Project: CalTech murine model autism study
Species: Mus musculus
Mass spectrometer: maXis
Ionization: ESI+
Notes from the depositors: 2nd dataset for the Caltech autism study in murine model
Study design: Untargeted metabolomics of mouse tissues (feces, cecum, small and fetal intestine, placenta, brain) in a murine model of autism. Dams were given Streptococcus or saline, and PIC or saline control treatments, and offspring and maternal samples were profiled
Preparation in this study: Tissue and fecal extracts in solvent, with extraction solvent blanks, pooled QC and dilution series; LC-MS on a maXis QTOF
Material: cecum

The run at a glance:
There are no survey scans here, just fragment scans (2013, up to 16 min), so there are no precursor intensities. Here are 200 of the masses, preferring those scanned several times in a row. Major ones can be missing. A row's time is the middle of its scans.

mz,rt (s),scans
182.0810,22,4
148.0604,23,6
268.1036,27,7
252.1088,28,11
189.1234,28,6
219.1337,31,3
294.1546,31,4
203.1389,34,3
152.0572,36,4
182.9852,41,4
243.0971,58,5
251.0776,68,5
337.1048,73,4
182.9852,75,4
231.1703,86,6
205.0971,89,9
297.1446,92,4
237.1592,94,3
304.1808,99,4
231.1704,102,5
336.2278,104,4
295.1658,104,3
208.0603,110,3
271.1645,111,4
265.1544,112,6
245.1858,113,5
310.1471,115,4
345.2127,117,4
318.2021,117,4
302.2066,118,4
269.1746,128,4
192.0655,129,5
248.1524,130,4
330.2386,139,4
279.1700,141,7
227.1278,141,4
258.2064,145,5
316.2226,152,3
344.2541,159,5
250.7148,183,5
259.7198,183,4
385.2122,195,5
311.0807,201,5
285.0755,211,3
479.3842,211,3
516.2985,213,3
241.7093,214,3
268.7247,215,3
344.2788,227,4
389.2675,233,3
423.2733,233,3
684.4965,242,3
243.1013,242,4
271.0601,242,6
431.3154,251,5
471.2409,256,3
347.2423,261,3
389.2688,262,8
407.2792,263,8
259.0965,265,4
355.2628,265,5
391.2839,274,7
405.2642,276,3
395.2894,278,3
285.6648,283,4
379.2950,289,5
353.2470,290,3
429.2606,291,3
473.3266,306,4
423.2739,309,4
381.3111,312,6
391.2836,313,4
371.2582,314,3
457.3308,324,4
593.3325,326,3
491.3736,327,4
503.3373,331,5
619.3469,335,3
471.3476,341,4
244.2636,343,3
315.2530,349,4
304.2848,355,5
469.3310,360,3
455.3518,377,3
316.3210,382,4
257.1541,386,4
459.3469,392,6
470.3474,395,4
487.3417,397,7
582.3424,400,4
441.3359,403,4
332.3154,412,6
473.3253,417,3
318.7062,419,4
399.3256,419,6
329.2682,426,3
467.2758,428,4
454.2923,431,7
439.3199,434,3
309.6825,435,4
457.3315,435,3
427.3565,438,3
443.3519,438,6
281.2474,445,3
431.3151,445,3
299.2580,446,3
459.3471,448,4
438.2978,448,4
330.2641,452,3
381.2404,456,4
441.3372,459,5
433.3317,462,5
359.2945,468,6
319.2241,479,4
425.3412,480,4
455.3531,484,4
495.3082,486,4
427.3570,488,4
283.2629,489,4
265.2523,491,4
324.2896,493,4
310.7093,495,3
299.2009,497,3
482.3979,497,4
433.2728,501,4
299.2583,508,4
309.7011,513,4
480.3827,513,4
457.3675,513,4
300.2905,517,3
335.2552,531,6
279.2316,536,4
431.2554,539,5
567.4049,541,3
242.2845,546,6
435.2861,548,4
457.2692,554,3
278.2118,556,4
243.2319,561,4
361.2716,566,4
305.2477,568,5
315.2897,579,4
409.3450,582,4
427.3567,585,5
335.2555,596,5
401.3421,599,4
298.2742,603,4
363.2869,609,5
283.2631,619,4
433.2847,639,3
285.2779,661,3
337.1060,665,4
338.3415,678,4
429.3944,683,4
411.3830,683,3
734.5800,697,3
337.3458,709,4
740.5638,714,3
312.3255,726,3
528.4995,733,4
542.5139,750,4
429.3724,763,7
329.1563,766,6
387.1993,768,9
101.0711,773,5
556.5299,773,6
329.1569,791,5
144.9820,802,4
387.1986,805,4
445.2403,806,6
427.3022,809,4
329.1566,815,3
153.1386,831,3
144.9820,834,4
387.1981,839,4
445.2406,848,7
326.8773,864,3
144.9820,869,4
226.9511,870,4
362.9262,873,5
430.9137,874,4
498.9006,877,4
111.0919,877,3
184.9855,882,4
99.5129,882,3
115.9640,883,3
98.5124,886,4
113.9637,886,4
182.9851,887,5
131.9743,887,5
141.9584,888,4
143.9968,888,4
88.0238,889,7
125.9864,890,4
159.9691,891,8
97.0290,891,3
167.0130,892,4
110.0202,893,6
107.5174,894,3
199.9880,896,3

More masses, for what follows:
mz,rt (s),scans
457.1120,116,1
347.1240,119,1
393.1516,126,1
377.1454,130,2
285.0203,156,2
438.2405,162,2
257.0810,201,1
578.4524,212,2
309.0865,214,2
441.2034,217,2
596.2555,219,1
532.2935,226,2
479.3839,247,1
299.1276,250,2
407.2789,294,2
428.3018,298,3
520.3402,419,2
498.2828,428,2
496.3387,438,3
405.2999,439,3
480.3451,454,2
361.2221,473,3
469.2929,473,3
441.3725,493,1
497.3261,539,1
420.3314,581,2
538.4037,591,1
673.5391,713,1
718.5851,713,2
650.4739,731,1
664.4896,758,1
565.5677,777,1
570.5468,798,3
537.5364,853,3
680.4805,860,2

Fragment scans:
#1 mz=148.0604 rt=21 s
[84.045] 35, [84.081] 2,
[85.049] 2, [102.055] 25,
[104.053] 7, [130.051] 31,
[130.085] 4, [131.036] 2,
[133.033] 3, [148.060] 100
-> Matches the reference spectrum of glutamic acid. Formula C5H9NO4, ion [M+H]+, structure C(CC(N)C(=O)O)C(=O)O. (Organic acids and derivatives > Carboxylic acids and derivatives).
Peaks: m/z 84.045 C4H6NO+; m/z 102.055 C4H8NO2+; m/z 130.051 C5H8NO3+; m/z 148.060 C5H10NO4+ precursor

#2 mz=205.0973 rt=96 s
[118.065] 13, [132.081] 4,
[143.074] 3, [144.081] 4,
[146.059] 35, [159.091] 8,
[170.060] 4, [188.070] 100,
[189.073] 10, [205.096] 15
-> [M+H]+ of Tryptophan (C11H12N2O2); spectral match. c12ccccc1[nH]cc2CC(N)C(=O)O Ambiguous: O=C(O)CNCc1c[nH]c2ccccc12 fits too. (Indoles and derivatives).
Peaks: m/z 118.065 C8H8N+; m/z 132.081 C9H10N+; m/z 144.081 C10H10N+; m/z 146.059 C9H8NO+; m/z 159.091 C10H11N2+; m/z 170.060 C11H8NO+; m/z 188.070 C11H10NO2+; m/z 205.096 C11H13N2O2+ precursor

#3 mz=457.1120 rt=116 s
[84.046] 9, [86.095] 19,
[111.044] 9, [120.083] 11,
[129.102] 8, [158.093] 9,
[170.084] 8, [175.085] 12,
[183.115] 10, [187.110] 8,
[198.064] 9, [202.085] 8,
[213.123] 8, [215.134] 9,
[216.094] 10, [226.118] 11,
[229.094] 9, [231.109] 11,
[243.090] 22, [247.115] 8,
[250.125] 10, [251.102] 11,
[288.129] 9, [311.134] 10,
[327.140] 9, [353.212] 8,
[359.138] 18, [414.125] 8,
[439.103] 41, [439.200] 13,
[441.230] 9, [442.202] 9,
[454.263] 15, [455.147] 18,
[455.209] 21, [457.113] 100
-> Tentatively flavin mononucleotide, Cc1cc2nc3c(O)nc(=O)nc-3n(CC(O)C(O)C(O)COP(=O)(O)O)c2cc1C (C17H21N4O9P, [M+H]+). (p = 0.57). Class: Pteridines and derivatives.
Peaks: m/z 86.095 C5H12N+; m/z 111.044 C6H7O2+; m/z 129.102 C6H13N2O+; m/z 158.093 C6H12N3O2+; m/z 175.085 C10H11N2O+; m/z 198.064 C4H13N3O4P+; m/z 311.134 C13H19N4O5+; m/z 439.103 C17H20N4O8P+; m/z 457.113 C17H22N4O9P+ precursor
Candidates for C17H21N4O9P [M+H]+, with the chance of each: 0.57 flavin mononucleotide, Cc1cc2nc3c(O)nc(=O)nc-3n(CC(O)C(O)C(O)COP(=O)(O)O)c2cc1C; 0.09 Cc1ccc2c(nc3c(=O)[nH]c(=O)nc-3n2CC(O)C(O)C(O)COP(=O)(O)O)c1C; 0.08 Cc1cc2nc3c(=O)[nH]c(=O)nc-3n(CC(O)C(OP(=O)(O)O)C(O)CO)c2cc1C; 0.07 Cc1cc2nc3c(=O)[nH]c(=O)nc-3n(CC(O)C(O)C(CO)OP(=O)(O)O)c2cc1C; 0.04 Cc1cc2nc3c(=O)[nH]c(=O)nc-3n(CC(OP(=O)(O)O)C(O)C(O)CO)c2cc1C; 0.15 none of these

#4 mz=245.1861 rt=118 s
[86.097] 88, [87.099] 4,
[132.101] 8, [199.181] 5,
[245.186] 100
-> Level 2: Leucylleucine | C12H24N2O3 | [M+H]+ | CC(C)CC(N)C(=O)NC(CC(C)C)C(=O)O The spectrum does not separate it from H-Leu-Ile-OH (CCC(C)C(NC(=O)C(N)CC(C)C)C(=O)O). Belongs to Organic acids and derivatives / Carboxylic acids and derivatives.
Peaks: m/z 86.097 C5H12N+; m/z 132.101 C6H14NO2+; m/z 199.181 C11H23N2O+; m/z 245.186 C12H25N2O3+ precursor

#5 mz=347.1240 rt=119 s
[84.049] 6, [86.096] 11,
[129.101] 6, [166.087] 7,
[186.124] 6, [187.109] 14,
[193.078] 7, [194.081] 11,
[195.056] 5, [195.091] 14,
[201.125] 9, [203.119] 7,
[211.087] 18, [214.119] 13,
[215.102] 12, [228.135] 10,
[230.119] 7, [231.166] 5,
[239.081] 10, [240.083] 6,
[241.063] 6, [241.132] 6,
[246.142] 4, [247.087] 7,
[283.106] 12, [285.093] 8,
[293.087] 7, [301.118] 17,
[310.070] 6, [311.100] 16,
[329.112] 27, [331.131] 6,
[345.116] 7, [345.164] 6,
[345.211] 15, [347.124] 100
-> Tentatively Nifedipine, COC(=O)C1=C(C)NC(C)=C(C(=O)OC)C1c1ccccc1[N+](=O)[O-] (C17H18N2O6, [M+H]+). (p = 0.61). Class: Pyridines and derivatives.
Peaks: m/z 86.096 C5H12N+; m/z 166.087 C9H12NO2+; m/z 194.081 C10H12NO3+; m/z 195.056 C12H7N2O+; m/z 195.091 C13H11N2+; m/z 211.087 C13H11N2O+; m/z 215.102 C9H15N2O4+; m/z 230.119 C14H16NO2+; m/z 239.081 C14H11N2O2+; m/z 241.132 C15H17N2O+; m/z 247.087 C16H11N2O+; m/z 283.106 C16H15N2O3+; m/z 301.118 C16H17N2O4+; m/z 311.100 C17H15N2O4+; m/z 329.112 C17H17N2O5+; m/z 347.124 C17H19N2O6+ precursor
Candidates for C17H18N2O6 [M+H]+, with the chance of each: 0.61 Nifedipine, COC(=O)C1=C(C)NC(C)=C(C(=O)OC)C1c1ccccc1[N+](=O)[O-]; 0.39 none of these

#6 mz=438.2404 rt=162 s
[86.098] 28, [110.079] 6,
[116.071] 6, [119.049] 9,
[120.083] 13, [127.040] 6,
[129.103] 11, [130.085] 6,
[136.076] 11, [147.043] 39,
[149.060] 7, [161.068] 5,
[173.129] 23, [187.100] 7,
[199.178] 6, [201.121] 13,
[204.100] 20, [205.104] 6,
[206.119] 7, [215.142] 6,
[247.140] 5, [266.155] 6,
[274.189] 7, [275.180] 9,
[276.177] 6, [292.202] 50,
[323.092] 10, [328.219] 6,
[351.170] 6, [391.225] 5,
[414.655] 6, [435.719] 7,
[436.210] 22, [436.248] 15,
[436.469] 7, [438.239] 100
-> [M+H]+ of C25H31N3O4; probably Dicoumaroyl Spermidine, O=C(C=Cc1ccc(O)cc1)NCCCCNCCCNC(=O)C=Cc1ccc(O)cc1 or a near isomer. (p = 0.75).
Peaks: m/z 116.071 C5H10NO2+; m/z 119.049 C8H7O+; m/z 127.040 C6H7O3+; m/z 129.103 C6H13N2O+; m/z 130.085 C6H12NO2+; m/z 136.076 C8H10NO+; m/z 147.043 C9H7O2+; m/z 149.060 C9H9O2+; m/z 173.129 C8H17N2O2+; m/z 204.100 C12H14NO2+; m/z 206.119 C12H16NO2+; m/z 215.142 C15H19O+; m/z 266.155 C18H20NO+; m/z 274.189 C16H24N3O+; m/z 275.180 C21H23+; m/z 292.202 C16H26N3O2+; m/z 351.170 C21H23N2O3+; m/z 438.239 C25H32N3O4+ precursor
Candidates for C25H31N3O4 [M+H]+, with the chance of each: 0.43 Dicoumaroyl Spermidine, O=C(C=Cc1ccc(O)cc1)NCCCCNCCCNC(=O)C=Cc1ccc(O)cc1; 0.07 NCCCNCCCCN(C(=O)C=Cc1ccc(O)cc1)C(=O)C=Cc1ccc(O)cc1; 0.03 NCCCCNCCCN(C(=O)C=Cc1ccc(O)cc1)C(=O)C=Cc1ccc(O)cc1; 0.47 none of these

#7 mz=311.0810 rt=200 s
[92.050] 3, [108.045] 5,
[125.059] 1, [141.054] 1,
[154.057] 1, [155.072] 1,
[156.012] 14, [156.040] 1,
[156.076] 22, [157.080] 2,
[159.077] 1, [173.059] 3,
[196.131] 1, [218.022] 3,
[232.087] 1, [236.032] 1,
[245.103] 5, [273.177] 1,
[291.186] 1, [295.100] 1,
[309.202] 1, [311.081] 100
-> Tentative: Sulfadimethoxine (C12H14N4O4S, [M+H]+), COc1cc(NS(=O)(=O)c2ccc(N)cc2)nc(OC)n1, or a close isomer. Could also be Sulfadoxine (COc1ncnc(NS(=O)(=O)c2ccc(N)cc2)c1OC). (Benzenoids > Benzene and substituted derivatives).
Peaks: m/z 92.050 C6H6N+; m/z 108.045 C6H6NO+; m/z 156.012 C6H6NO2S+; m/z 156.040 C5H6N3O3+; m/z 156.076 C6H10N3O2+; m/z 218.022 C6H8N3O4S+; m/z 245.103 C12H13N4O2+; m/z 311.081 C12H15N4O4S+ precursor

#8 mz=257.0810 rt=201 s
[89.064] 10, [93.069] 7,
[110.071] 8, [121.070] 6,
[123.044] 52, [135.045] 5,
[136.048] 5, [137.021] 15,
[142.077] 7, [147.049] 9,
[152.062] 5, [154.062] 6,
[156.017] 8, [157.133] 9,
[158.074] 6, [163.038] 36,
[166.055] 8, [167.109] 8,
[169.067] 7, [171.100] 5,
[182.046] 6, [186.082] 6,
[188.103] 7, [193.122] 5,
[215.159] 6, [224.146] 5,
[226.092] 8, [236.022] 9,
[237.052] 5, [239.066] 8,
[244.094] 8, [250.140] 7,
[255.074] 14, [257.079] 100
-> Tentatively Dihydrodaidzein, O=C1c2ccc(O)cc2OCC1c1ccc(O)cc1 or a related isomer (C15H12O4, [M+H]+).

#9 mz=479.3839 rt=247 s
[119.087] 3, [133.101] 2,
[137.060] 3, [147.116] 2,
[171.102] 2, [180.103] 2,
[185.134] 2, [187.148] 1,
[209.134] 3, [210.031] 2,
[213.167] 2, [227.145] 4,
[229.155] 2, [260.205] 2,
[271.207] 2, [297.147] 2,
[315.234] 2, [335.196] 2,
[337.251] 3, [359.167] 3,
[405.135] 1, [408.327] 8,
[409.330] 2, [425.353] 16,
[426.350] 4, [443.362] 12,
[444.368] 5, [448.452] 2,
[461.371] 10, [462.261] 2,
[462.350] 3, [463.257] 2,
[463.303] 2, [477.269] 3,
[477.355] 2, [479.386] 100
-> Tentatively Putrescine-CA, CC(CCC(=O)NCCCCN)C1CCC2C3C(O)CC4CC(O)CCC4(C)C3CC(O)C12C or a related isomer (C28H50N2O4, [M+H]+). (p = 0.58). Class: Steroids and steroid derivatives.
Peaks: m/z 133.101 C10H13+; m/z 137.060 C8H9O2+; m/z 147.116 C11H15+; m/z 171.102 C9H15O3+; m/z 187.148 C14H19+; m/z 209.134 C16H17+; m/z 229.155 C11H21N2O3+; m/z 408.327 C28H42NO+; m/z 425.353 C28H45N2O+; m/z 443.362 C28H47N2O2+; m/z 461.371 C28H49N2O3+; m/z 479.386 C28H51N2O4+ precursor
Candidates for C28H50N2O4 [M+H]+, with the chance of each: 0.14 Putrescine-CA, CC(CCC(=O)NCCCCN)C1CCC2C3C(O)CC4CC(O)CCC4(C)C3CC(O)C12C; 0.08 CC(CCC(=O)NCCCCN)C1CCC2C3C(O)C(O)C4CC(O)CCC4(C)C3CCC12C (in silico); 0.05 CC(CCC(=O)NCCN(C)C)C1CCC2C3C(O)CC4CC(O)CCC4(C)C3CC(O)C12C; 0.73 none of these

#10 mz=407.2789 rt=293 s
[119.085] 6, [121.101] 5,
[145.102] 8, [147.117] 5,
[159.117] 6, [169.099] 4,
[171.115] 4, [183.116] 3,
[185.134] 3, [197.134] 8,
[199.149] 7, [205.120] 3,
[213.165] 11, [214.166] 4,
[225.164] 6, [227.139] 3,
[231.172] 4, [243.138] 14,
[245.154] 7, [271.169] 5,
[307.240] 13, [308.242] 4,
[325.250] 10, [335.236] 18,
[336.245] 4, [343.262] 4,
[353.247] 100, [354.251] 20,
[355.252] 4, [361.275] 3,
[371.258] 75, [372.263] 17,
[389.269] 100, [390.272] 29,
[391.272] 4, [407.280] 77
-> [M+H]+ of C24H38O5. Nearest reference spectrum 3-alpha-7-beta-12-keto, CC(CCC(=O)O)C1CCC2C3C(O)CC4CC(O)CCC4(C)C3CC(=O)C12C; the fit is partial, so an isomer is as likely. The isomer 7-Ketodeoxycholic acid (CC(CCC(=O)O)C1CCC2C3C(=O)CC4CC(O)CCC4(C)C3CC(O)C12C) fits about as well. Compound class: Lipids and lipid-like molecules > Steroids and steroid derivatives.
Peaks: m/z 119.085 C9H11+; m/z 121.101 C9H13+; m/z 145.102 C11H13+; m/z 147.117 C11H15+; m/z 159.117 C12H15+; m/z 183.116 C14H15+; m/z 185.134 C14H17+; m/z 213.165 C16H21+; m/z 245.154 C16H21O2+; m/z 307.240 C23H31+; m/z 325.250 C23H33O+; m/z 335.236 C24H31O+; m/z 343.262 C23H35O2+; m/z 353.247 C24H33O2+; m/z 371.258 C24H35O3+; m/z 389.269 C24H37O4+; m/z 407.280 C24H39O5+ precursor

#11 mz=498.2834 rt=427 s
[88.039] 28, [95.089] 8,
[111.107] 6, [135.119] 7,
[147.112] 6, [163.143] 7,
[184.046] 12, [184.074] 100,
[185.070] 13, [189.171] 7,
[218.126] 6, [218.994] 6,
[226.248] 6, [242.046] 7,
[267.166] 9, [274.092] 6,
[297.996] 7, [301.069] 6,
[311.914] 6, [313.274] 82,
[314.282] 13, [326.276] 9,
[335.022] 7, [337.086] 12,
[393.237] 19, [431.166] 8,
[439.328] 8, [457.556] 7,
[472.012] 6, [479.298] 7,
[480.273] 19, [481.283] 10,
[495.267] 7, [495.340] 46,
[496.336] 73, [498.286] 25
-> Likely the lipid LPS 16:0 (C22H44NO9P, [M+H]+). (p = 0.75).
Peaks: m/z 88.039 C3H6NO2+; m/z 301.069 C9H18O9P+; m/z 313.274 C19H37O3+; m/z 393.237 C19H38O6P+; m/z 480.273 C22H43NO8P+; m/z 498.286 C22H45NO9P+ precursor

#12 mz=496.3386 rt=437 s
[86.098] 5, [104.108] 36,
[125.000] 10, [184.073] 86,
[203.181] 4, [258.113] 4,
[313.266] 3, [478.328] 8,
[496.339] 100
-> Level 3: LPC 16:0 | C24H50NO7P | [M+H]+.
Peaks: m/z 104.108 C5H14NO+; m/z 125.000 C2H6O4P+; m/z 184.073 C5H15NO4P+; m/z 478.328 C24H49NO6P+; m/z 496.339 C24H51NO7P+ precursor

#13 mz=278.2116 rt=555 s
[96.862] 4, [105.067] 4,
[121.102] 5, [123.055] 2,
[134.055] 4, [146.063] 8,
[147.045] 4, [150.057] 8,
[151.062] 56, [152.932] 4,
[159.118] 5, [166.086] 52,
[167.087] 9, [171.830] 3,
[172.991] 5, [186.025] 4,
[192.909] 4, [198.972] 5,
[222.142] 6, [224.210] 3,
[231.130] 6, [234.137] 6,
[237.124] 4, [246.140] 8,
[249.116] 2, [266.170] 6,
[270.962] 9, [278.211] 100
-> Tentatively 2-Ethylhexyl 4-(dimethylamino)benzoate, CCCCC(CC)COC(=O)c1ccc(N(C)C)cc1 (C17H27NO2, [M+H]+). (p = 0.61). Class: Benzene and substituted derivatives.
Peaks: m/z 166.086 C9H12NO2+; m/z 278.211 C17H28NO2+ precursor
Candidates for C17H27NO2 [M+H]+, with the chance of each: 0.61 2-Ethylhexyl 4-(dimethylamino)benzoate, CCCCC(CC)COC(=O)c1ccc(N(C)C)cc1; 0.14 Terbucarb, CNC(=O)Oc1c(C(C)(C)C)cc(C)cc1C(C)(C)C; 0.25 none of these

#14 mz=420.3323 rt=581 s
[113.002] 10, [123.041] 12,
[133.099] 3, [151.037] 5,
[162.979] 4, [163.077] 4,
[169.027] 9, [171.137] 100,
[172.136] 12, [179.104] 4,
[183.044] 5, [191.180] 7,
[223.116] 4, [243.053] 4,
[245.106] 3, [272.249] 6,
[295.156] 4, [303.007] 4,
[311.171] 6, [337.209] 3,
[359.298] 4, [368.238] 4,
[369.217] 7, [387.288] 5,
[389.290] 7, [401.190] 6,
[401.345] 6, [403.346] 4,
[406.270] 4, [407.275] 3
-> Tentatively Triethylene glycol bis(2-ethylhexanoate), CCCCC(CC)C(=O)OCCOCCOCCOC(=O)C(CC)CCCC or a related isomer (C22H42O6, [M+NH4]+). (p = 0.58).
Peaks: m/z 151.037 C8H7O3+; m/z 171.137 C10H19O2+; m/z 191.180 C14H23+; m/z 223.116 C9H19O6+; m/z 389.290 C21H41O6+
Candidates for C22H42O6 [M+NH4]+, with the chance of each: 0.14 Triethylene glycol bis(2-ethylhexanoate), CCCCC(CC)C(=O)OCCOCCOCCOC(=O)C(CC)CCCC; 0.86 none of these

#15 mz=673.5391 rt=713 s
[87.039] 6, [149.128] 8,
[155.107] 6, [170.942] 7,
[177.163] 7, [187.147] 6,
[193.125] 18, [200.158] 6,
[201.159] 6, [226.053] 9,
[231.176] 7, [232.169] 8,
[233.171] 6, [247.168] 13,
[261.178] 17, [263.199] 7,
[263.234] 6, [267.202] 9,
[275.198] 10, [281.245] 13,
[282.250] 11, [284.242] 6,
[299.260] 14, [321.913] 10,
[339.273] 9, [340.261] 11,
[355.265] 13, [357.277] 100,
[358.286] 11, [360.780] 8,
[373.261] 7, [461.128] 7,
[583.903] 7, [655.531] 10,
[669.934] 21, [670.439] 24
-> [M+H]+ of C42H72O6; probably CCCCCCCCC=CCCCCCCCC(=O)OC1CCC2(C)C(C1)CC(O)C1C2CC(O)C2(C)C(C(C)CCC(=O)O)CCC12 or a near isomer. (p = 0.75). Class: Steroids and steroid derivatives.
Peaks: m/z 155.107 C9H15O2+; m/z 177.163 C13H21+; m/z 187.147 C14H19+; m/z 231.176 C16H23O+; m/z 247.168 C16H23O2+; m/z 263.199 C17H27O2+; m/z 275.198 C18H27O2+; m/z 281.245 C18H33O2+; m/z 299.260 C18H35O3+; m/z 355.265 C24H35O2+; m/z 357.277 C24H37O2+; m/z 655.531 C42H71O5+

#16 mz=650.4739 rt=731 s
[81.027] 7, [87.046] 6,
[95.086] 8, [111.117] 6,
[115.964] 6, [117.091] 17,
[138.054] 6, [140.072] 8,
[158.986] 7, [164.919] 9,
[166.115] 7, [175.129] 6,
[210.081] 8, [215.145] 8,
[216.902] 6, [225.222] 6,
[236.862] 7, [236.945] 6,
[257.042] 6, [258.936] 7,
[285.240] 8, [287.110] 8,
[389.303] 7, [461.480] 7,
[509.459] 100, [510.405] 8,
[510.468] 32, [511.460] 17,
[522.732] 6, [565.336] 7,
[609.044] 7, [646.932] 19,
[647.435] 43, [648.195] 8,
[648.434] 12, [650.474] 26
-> Lipid: PE 29:0 (C34H68NO8P, [M+H]+).
Peaks: m/z 95.086 C7H11+; m/z 111.117 C8H15+; m/z 117.091 C6H13O2+; m/z 138.054 C7H8NO2+; m/z 225.222 C15H29O+; m/z 285.240 C17H33O3+; m/z 509.459 C32H61O4+; m/z 650.474 C34H69NO8P+ precursor

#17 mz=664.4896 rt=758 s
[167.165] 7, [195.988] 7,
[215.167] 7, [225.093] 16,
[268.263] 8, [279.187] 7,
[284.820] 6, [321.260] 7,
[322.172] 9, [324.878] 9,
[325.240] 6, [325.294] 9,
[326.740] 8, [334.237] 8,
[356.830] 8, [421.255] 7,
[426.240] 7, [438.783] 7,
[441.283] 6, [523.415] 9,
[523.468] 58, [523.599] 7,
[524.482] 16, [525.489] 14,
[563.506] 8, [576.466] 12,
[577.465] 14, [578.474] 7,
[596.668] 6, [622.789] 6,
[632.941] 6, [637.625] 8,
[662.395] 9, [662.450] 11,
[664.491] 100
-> [M+H]+ of PE 30:0, C35H70NO8P (rule-based lipid annotation). Only the total of carbons and double bonds is known.
Peaks: m/z 268.263 C17H34NO+; m/z 321.260 C17H37O5+; m/z 334.237 C20H32NO3+; m/z 523.468 C33H63O4+; m/z 525.489 C33H65O4+; m/z 576.466 C35H62NO5+; m/z 664.491 C35H71NO8P+ precursor

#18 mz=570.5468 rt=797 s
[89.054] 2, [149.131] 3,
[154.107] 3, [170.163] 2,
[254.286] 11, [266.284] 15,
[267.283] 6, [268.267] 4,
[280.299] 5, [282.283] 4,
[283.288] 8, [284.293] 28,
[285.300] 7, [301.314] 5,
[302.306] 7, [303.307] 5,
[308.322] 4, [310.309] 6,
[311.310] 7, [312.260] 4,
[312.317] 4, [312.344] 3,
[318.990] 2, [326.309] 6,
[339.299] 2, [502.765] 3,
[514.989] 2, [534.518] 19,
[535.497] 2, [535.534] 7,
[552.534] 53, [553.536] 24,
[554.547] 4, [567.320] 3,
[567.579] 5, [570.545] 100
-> Lipid Cer 35:0;O3 (C35H71NO4, [M+H]+); chains and positions are not fixed. (p = 0.94).
Peaks: m/z 149.131 C11H17+; m/z 254.286 C17H36N+; m/z 266.284 C18H36N+; m/z 280.299 C19H38N+; m/z 284.293 C18H38NO+; m/z 302.306 C18H40NO2+; m/z 310.309 C20H40NO+; m/z 552.534 C35H70NO3+; m/z 570.545 C35H72NO4+ precursor

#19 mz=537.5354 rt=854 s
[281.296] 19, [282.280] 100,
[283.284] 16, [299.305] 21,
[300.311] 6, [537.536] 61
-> Tentatively N-[2-(hexadecanoylamino)ethyl]hexadecanamide, CCCCCCCCCCCCCCCC(=O)NCCNC(=O)CCCCCCCCCCCCCCC or a related isomer (C34H68N2O2, [M+H]+). (p = 0.51). Class: Fatty Acyls.
Peaks: m/z 281.296 C18H37N2+; m/z 282.280 C18H36NO+; m/z 299.305 C18H39N2O+; m/z 537.536 C34H69N2O2+ precursor
Candidates for C34H68N2O2 [M+H]+, with the chance of each: 0.40 N-[2-(hexadecanoylamino)ethyl]hexadecanamide, CCCCCCCCCCCCCCCC(=O)NCCNC(=O)CCCCCCCCCCCCCCC; 0.60 none of these

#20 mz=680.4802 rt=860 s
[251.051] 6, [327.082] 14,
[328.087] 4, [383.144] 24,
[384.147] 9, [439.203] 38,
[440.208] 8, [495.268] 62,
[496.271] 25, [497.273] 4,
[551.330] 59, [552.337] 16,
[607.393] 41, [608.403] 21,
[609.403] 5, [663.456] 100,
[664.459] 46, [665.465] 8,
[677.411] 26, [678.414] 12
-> [M+NH4]+ of C42H63O4P; probably Tris(2,4-di-tert-butylphenyl)phosphate, CC(C)(C)c1ccc(OP(=O)(Oc2ccc(C(C)(C)C)cc2C(C)(C)C)Oc2ccc(C(C)(C)C)cc2C(C)(C)C)c(C(C)(C)C)c1 or a near isomer. (p = 0.83). Class: Organic phosphoric acids and derivatives.
Peaks: m/z 439.203 C26H32O4P+; m/z 495.268 C30H40O4P+; m/z 551.330 C34H48O4P+; m/z 607.393 C38H56O4P+; m/z 663.456 C42H64O4P+
Candidates for C42H63O4P [M+NH4]+, with the chance of each: 0.39 Tris(2,4-di-tert-butylphenyl)phosphate, CC(C)(C)c1ccc(OP(=O)(Oc2ccc(C(C)(C)C)cc2C(C)(C)C)Oc2ccc(C(C)(C)C)cc2C(C)(C)C)c(C(C)(C)C)c1; 0.61 none of these

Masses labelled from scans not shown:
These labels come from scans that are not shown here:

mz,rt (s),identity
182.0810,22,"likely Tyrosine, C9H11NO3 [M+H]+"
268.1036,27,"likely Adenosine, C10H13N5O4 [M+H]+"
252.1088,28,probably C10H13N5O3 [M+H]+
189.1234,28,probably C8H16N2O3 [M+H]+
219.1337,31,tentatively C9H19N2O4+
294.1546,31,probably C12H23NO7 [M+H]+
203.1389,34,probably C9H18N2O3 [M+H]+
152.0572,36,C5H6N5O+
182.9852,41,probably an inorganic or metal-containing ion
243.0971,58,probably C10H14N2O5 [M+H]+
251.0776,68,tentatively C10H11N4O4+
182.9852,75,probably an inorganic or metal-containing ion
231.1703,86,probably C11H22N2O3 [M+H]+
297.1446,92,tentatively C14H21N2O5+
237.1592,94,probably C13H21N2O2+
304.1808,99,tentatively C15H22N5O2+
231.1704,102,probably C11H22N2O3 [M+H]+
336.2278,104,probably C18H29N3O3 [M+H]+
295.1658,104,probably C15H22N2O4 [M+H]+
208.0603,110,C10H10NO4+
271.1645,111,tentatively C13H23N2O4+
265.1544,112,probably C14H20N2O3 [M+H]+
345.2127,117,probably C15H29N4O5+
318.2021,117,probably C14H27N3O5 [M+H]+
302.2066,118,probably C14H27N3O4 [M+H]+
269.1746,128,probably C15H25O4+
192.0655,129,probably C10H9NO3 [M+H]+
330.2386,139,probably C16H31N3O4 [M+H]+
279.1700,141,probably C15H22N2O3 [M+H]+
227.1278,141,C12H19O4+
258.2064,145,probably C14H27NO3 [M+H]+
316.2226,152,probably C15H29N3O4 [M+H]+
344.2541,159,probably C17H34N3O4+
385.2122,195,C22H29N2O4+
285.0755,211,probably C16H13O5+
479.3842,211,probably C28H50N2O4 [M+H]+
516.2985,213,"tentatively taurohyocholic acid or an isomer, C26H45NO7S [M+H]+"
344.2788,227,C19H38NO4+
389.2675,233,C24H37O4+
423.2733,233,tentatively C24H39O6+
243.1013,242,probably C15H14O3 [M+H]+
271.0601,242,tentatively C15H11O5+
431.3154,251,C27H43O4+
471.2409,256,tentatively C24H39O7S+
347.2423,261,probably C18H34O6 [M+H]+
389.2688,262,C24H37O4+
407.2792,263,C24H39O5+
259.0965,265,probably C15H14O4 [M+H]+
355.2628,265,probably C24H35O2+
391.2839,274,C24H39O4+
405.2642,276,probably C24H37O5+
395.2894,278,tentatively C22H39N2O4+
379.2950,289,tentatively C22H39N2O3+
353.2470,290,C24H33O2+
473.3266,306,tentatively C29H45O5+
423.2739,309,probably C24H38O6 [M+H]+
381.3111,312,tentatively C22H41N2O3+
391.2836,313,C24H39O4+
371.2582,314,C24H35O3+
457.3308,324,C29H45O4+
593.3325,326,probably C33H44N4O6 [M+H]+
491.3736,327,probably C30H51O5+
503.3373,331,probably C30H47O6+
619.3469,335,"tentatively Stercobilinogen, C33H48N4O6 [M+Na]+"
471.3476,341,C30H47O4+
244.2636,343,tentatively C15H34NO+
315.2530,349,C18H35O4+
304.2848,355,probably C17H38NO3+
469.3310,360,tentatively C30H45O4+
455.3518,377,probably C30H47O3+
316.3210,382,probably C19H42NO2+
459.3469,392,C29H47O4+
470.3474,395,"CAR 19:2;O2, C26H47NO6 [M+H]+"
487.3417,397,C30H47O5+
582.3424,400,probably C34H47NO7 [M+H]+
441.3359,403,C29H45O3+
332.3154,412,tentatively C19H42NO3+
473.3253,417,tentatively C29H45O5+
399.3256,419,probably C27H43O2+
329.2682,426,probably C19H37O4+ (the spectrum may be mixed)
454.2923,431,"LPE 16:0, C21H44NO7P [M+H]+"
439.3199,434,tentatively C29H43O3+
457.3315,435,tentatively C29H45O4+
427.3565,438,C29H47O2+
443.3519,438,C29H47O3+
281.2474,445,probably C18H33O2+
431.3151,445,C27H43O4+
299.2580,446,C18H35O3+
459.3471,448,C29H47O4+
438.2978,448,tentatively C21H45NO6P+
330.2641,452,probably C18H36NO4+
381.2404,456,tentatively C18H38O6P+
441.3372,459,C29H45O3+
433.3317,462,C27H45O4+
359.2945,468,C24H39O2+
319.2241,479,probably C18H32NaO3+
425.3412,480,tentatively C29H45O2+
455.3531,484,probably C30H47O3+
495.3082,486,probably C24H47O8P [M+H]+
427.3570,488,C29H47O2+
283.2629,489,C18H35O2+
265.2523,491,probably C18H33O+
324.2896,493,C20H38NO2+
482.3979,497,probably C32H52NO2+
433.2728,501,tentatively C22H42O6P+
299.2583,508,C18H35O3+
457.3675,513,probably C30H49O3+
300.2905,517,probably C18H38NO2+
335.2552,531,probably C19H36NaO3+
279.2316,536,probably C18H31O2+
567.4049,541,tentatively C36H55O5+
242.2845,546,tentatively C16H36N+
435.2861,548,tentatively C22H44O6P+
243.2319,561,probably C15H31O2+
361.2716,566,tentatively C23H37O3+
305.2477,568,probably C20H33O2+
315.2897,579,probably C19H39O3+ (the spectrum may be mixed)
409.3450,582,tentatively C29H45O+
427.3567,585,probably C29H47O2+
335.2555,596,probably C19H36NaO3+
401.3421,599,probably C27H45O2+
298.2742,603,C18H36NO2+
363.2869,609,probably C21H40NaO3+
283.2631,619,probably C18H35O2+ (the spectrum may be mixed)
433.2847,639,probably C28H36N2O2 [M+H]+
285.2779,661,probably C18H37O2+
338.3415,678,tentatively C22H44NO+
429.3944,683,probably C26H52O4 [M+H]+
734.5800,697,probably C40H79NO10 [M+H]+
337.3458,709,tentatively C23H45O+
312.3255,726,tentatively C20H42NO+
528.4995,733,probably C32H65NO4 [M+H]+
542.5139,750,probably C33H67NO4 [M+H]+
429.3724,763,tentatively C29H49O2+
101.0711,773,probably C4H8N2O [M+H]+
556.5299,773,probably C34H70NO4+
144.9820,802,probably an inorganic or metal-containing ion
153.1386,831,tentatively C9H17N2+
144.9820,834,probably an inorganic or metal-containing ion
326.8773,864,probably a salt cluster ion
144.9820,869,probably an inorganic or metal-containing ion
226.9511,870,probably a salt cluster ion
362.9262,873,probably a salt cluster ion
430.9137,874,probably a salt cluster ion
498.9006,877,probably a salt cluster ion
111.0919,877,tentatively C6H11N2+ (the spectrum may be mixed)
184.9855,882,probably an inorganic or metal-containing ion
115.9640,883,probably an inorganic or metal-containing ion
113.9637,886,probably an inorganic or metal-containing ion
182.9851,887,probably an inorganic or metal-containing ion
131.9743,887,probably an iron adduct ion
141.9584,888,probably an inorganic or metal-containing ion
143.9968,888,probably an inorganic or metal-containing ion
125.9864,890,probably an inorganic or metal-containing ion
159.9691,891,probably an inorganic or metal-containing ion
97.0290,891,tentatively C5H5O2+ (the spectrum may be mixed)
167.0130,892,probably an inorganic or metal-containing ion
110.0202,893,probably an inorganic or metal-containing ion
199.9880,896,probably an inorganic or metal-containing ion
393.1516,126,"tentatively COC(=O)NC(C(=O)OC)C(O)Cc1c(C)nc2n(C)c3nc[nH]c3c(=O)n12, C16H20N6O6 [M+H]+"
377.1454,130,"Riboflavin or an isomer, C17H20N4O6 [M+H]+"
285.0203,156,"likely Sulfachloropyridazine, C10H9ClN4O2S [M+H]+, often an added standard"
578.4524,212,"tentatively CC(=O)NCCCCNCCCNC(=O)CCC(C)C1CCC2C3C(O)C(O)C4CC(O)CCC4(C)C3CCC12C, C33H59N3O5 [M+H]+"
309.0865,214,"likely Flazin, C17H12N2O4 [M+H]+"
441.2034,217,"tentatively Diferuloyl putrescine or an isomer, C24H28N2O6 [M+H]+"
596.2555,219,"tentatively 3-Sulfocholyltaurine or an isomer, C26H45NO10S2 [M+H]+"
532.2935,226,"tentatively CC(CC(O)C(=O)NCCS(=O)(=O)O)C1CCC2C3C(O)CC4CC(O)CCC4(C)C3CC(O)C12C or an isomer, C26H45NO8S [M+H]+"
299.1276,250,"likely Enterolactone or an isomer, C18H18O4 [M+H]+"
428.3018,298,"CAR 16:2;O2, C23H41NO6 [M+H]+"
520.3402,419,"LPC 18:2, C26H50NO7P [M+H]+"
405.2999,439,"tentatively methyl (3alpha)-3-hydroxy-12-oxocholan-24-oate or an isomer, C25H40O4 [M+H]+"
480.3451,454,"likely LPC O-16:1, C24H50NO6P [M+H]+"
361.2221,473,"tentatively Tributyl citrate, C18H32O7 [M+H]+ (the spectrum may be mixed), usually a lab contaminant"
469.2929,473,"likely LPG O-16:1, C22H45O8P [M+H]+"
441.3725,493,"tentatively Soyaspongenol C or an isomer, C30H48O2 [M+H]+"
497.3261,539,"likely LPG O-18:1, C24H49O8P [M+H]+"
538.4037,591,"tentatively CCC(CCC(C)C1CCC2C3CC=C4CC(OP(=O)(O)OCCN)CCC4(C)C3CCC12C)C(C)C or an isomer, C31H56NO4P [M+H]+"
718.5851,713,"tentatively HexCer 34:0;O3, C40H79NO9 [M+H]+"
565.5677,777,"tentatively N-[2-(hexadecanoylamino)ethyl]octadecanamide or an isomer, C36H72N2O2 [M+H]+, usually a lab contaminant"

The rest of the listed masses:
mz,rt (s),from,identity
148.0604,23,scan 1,"putatively glutamic acid, C5H9NO4 [M+H]+"
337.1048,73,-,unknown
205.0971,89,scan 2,"putatively Tryptophan or an isomer, C11H12N2O2 [M+H]+"
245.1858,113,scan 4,"putatively Leucylleucine or an isomer, C12H24N2O3 [M+H]+"
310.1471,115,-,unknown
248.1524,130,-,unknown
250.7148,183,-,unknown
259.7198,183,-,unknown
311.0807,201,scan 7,"tentatively Sulfadimethoxine or an isomer, C12H14N4O4S [M+H]+, often an added standard"
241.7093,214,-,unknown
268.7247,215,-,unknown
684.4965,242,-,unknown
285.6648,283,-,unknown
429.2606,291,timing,probably [M+Na]+ of the molecule that gives 407.2789 (tentatively 3-alpha-7-beta-12-keto or an isomer)
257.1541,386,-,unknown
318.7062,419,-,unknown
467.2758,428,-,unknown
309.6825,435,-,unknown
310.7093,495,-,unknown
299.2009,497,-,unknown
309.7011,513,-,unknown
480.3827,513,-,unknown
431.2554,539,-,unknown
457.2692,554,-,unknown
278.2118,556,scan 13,"tentatively 2-Ethylhexyl 4-(dimethylamino)benzoate, C17H27NO2 [M+H]+"
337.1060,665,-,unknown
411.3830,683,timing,probably [M+H-H2O]+ of the molecule that gives 429.3944 (C26H52O4)
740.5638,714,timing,probably [M+Na]+ of the molecule that gives 718.5851 (tentatively HexCer 34:0;O3)
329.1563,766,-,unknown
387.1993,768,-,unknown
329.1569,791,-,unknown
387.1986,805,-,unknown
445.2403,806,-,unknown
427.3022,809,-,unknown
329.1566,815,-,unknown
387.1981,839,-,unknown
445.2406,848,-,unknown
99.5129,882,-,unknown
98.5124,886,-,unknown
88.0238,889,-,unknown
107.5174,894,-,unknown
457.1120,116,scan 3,"tentatively flavin mononucleotide, C17H21N4O9P [M+H]+"
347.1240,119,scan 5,"tentatively Nifedipine, C17H18N2O6 [M+H]+"
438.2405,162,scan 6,"likely Dicoumaroyl Spermidine or an isomer, C25H31N3O4 [M+H]+"
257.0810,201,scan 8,"tentatively Dihydrodaidzein or an isomer, C15H12O4 [M+H]+"
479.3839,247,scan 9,"tentatively Putrescine-CA or an isomer, C28H50N2O4 [M+H]+"
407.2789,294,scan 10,"tentatively 3-alpha-7-beta-12-keto or an isomer, C24H38O5 [M+H]+"
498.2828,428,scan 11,"likely LPS 16:0, C22H44NO9P [M+H]+"
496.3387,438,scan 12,"LPC 16:0, C24H50NO7P [M+H]+"
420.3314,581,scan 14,"tentatively Triethylene glycol bis(2-ethylhexanoate) or an isomer, C22H42O6 [M+NH4]+, usually a lab contaminant"
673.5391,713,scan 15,"likely CCCCCCCCC=CCCCCCCCC(=O)OC1CCC2(C)C(C1)CC(O)C1C2CC(O)C2(C)C(C(C)CCC(=O)O)CCC12 or an isomer, C42H72O6 [M+H]+"
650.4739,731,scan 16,"PE 29:0, C34H68NO8P [M+H]+"
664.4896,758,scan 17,"PE 30:0, C35H70NO8P [M+H]+"
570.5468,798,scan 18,"Cer 35:0;O3, C35H71NO4 [M+H]+"
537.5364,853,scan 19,"tentatively N-[2-(hexadecanoylamino)ethyl]hexadecanamide or an isomer, C34H68N2O2 [M+H]+, usually a lab contaminant"
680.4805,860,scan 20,"likely Tris(2,4-di-tert-butylphenyl)phosphate or an isomer, C42H63O4P [M+NH4]+, usually a lab contaminant"

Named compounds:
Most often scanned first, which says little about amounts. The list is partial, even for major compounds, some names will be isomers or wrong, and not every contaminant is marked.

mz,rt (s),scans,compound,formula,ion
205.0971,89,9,putatively Tryptophan or an isomer,C11H12N2O2,[M+H]+
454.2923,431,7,LPE 16:0,C21H44NO7P,[M+H]+
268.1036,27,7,likely Adenosine,C10H13N5O4,[M+H]+
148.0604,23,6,putatively glutamic acid,C5H9NO4,[M+H]+
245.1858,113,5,putatively Leucylleucine or an isomer,C12H24N2O3,[M+H]+
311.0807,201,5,"tentatively Sulfadimethoxine or an isomer, often an added standard",C12H14N4O4S,[M+H]+
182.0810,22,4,likely Tyrosine,C9H11NO3,[M+H]+
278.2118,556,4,tentatively 2-Ethylhexyl 4-(dimethylamino)benzoate,C17H27NO2,[M+H]+
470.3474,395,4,CAR 19:2;O2,C26H47NO6,[M+H]+
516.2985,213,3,tentatively taurohyocholic acid or an isomer,C26H45NO7S,[M+H]+
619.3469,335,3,tentatively Stercobilinogen,C33H48N4O6,[M+Na]+
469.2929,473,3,likely LPG O-16:1,C22H45O8P,[M+H]+
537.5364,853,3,"tentatively N-[2-(hexadecanoylamino)ethyl]hexadecanamide or an isomer, usually a lab contaminant",C34H68N2O2,[M+H]+
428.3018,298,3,CAR 16:2;O2,C23H41NO6,[M+H]+
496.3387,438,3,LPC 16:0,C24H50NO7P,[M+H]+
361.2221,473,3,"tentatively Tributyl citrate (the spectrum may be mixed), usually a lab contaminant",C18H32O7,[M+H]+
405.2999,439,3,tentatively methyl (3alpha)-3-hydroxy-12-oxocholan-24-oate or an isomer,C25H40O4,[M+H]+
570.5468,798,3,Cer 35:0;O3,C35H71NO4,[M+H]+
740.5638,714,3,tentatively HexCer 34:0;O3,C40H79NO9,probably [M+Na]+
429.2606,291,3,tentatively 3-alpha-7-beta-12-keto or an isomer,C24H38O5,probably [M+Na]+
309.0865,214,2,likely Flazin,C17H12N2O4,[M+H]+
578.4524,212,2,tentatively CC(=O)NCCCCNCCCNC(=O)CCC(C)C1CCC2C3C(O)C(O)C4CC(O)CCC4(C)C3CCC12C,C33H59N3O5,[M+H]+
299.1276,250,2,likely Enterolactone or an isomer,C18H18O4,[M+H]+
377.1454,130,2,Riboflavin or an isomer,C17H20N4O6,[M+H]+
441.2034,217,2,tentatively Diferuloyl putrescine or an isomer,C24H28N2O6,[M+H]+
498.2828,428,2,likely LPS 16:0,C22H44NO9P,[M+H]+
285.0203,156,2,"likely Sulfachloropyridazine, often an added standard",C10H9ClN4O2S,[M+H]+
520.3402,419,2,LPC 18:2,C26H50NO7P,[M+H]+
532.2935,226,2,tentatively CC(CC(O)C(=O)NCCS(=O)(=O)O)C1CCC2C3C(O)CC4CC(O)CCC4(C)C3CC(O)C12C or an isomer,C26H45NO8S,[M+H]+
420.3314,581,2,"tentatively Triethylene glycol bis(2-ethylhexanoate) or an isomer, usually a lab contaminant",C22H42O6,[M+NH4]+
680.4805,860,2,"likely Tris(2,4-di-tert-butylphenyl)phosphate or an isomer, usually a lab contaminant",C42H63O4P,[M+NH4]+
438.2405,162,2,likely Dicoumaroyl Spermidine or an isomer,C25H31N3O4,[M+H]+
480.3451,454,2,likely LPC O-16:1,C24H50NO6P,[M+H]+
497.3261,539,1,likely LPG O-18:1,C24H49O8P,[M+H]+
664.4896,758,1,PE 30:0,C35H70NO8P,[M+H]+
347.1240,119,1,tentatively Nifedipine,C17H18N2O6,[M+H]+
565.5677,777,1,"tentatively N-[2-(hexadecanoylamino)ethyl]octadecanamide or an isomer, usually a lab contaminant",C36H72N2O2,[M+H]+
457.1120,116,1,tentatively flavin mononucleotide,C17H21N4O9P,[M+H]+
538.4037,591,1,tentatively CCC(CCC(C)C1CCC2C3CC=C4CC(OP(=O)(O)OCCN)CCC4(C)C3CCC12C)C(C)C or an isomer,C31H56NO4P,[M+H]+
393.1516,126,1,tentatively COC(=O)NC(C(=O)OC)C(O)Cc1c(C)nc2n(C)c3nc[nH]c3c(=O)n12,C16H20N6O6,[M+H]+
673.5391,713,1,likely CCCCCCCCC=CCCCCCCCC(=O)OC1CCC2(C)C(C1)CC(O)C1C2CC(O)C2(C)C(C(C)CCC(=O)O)CCC12 or an isomer,C42H72O6,[M+H]+
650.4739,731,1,PE 29:0,C34H68NO8P,[M+H]+
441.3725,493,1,tentatively Soyaspongenol C or an isomer,C30H48O2,[M+H]+
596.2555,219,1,tentatively 3-Sulfocholyltaurine or an isomer,C26H45NO10S2,[M+H]+
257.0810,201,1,tentatively Dihydrodaidzein or an isomer,C15H12O4,[M+H]+
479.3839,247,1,tentatively Putrescine-CA or an isomer,C28H50N2O4,[M+H]+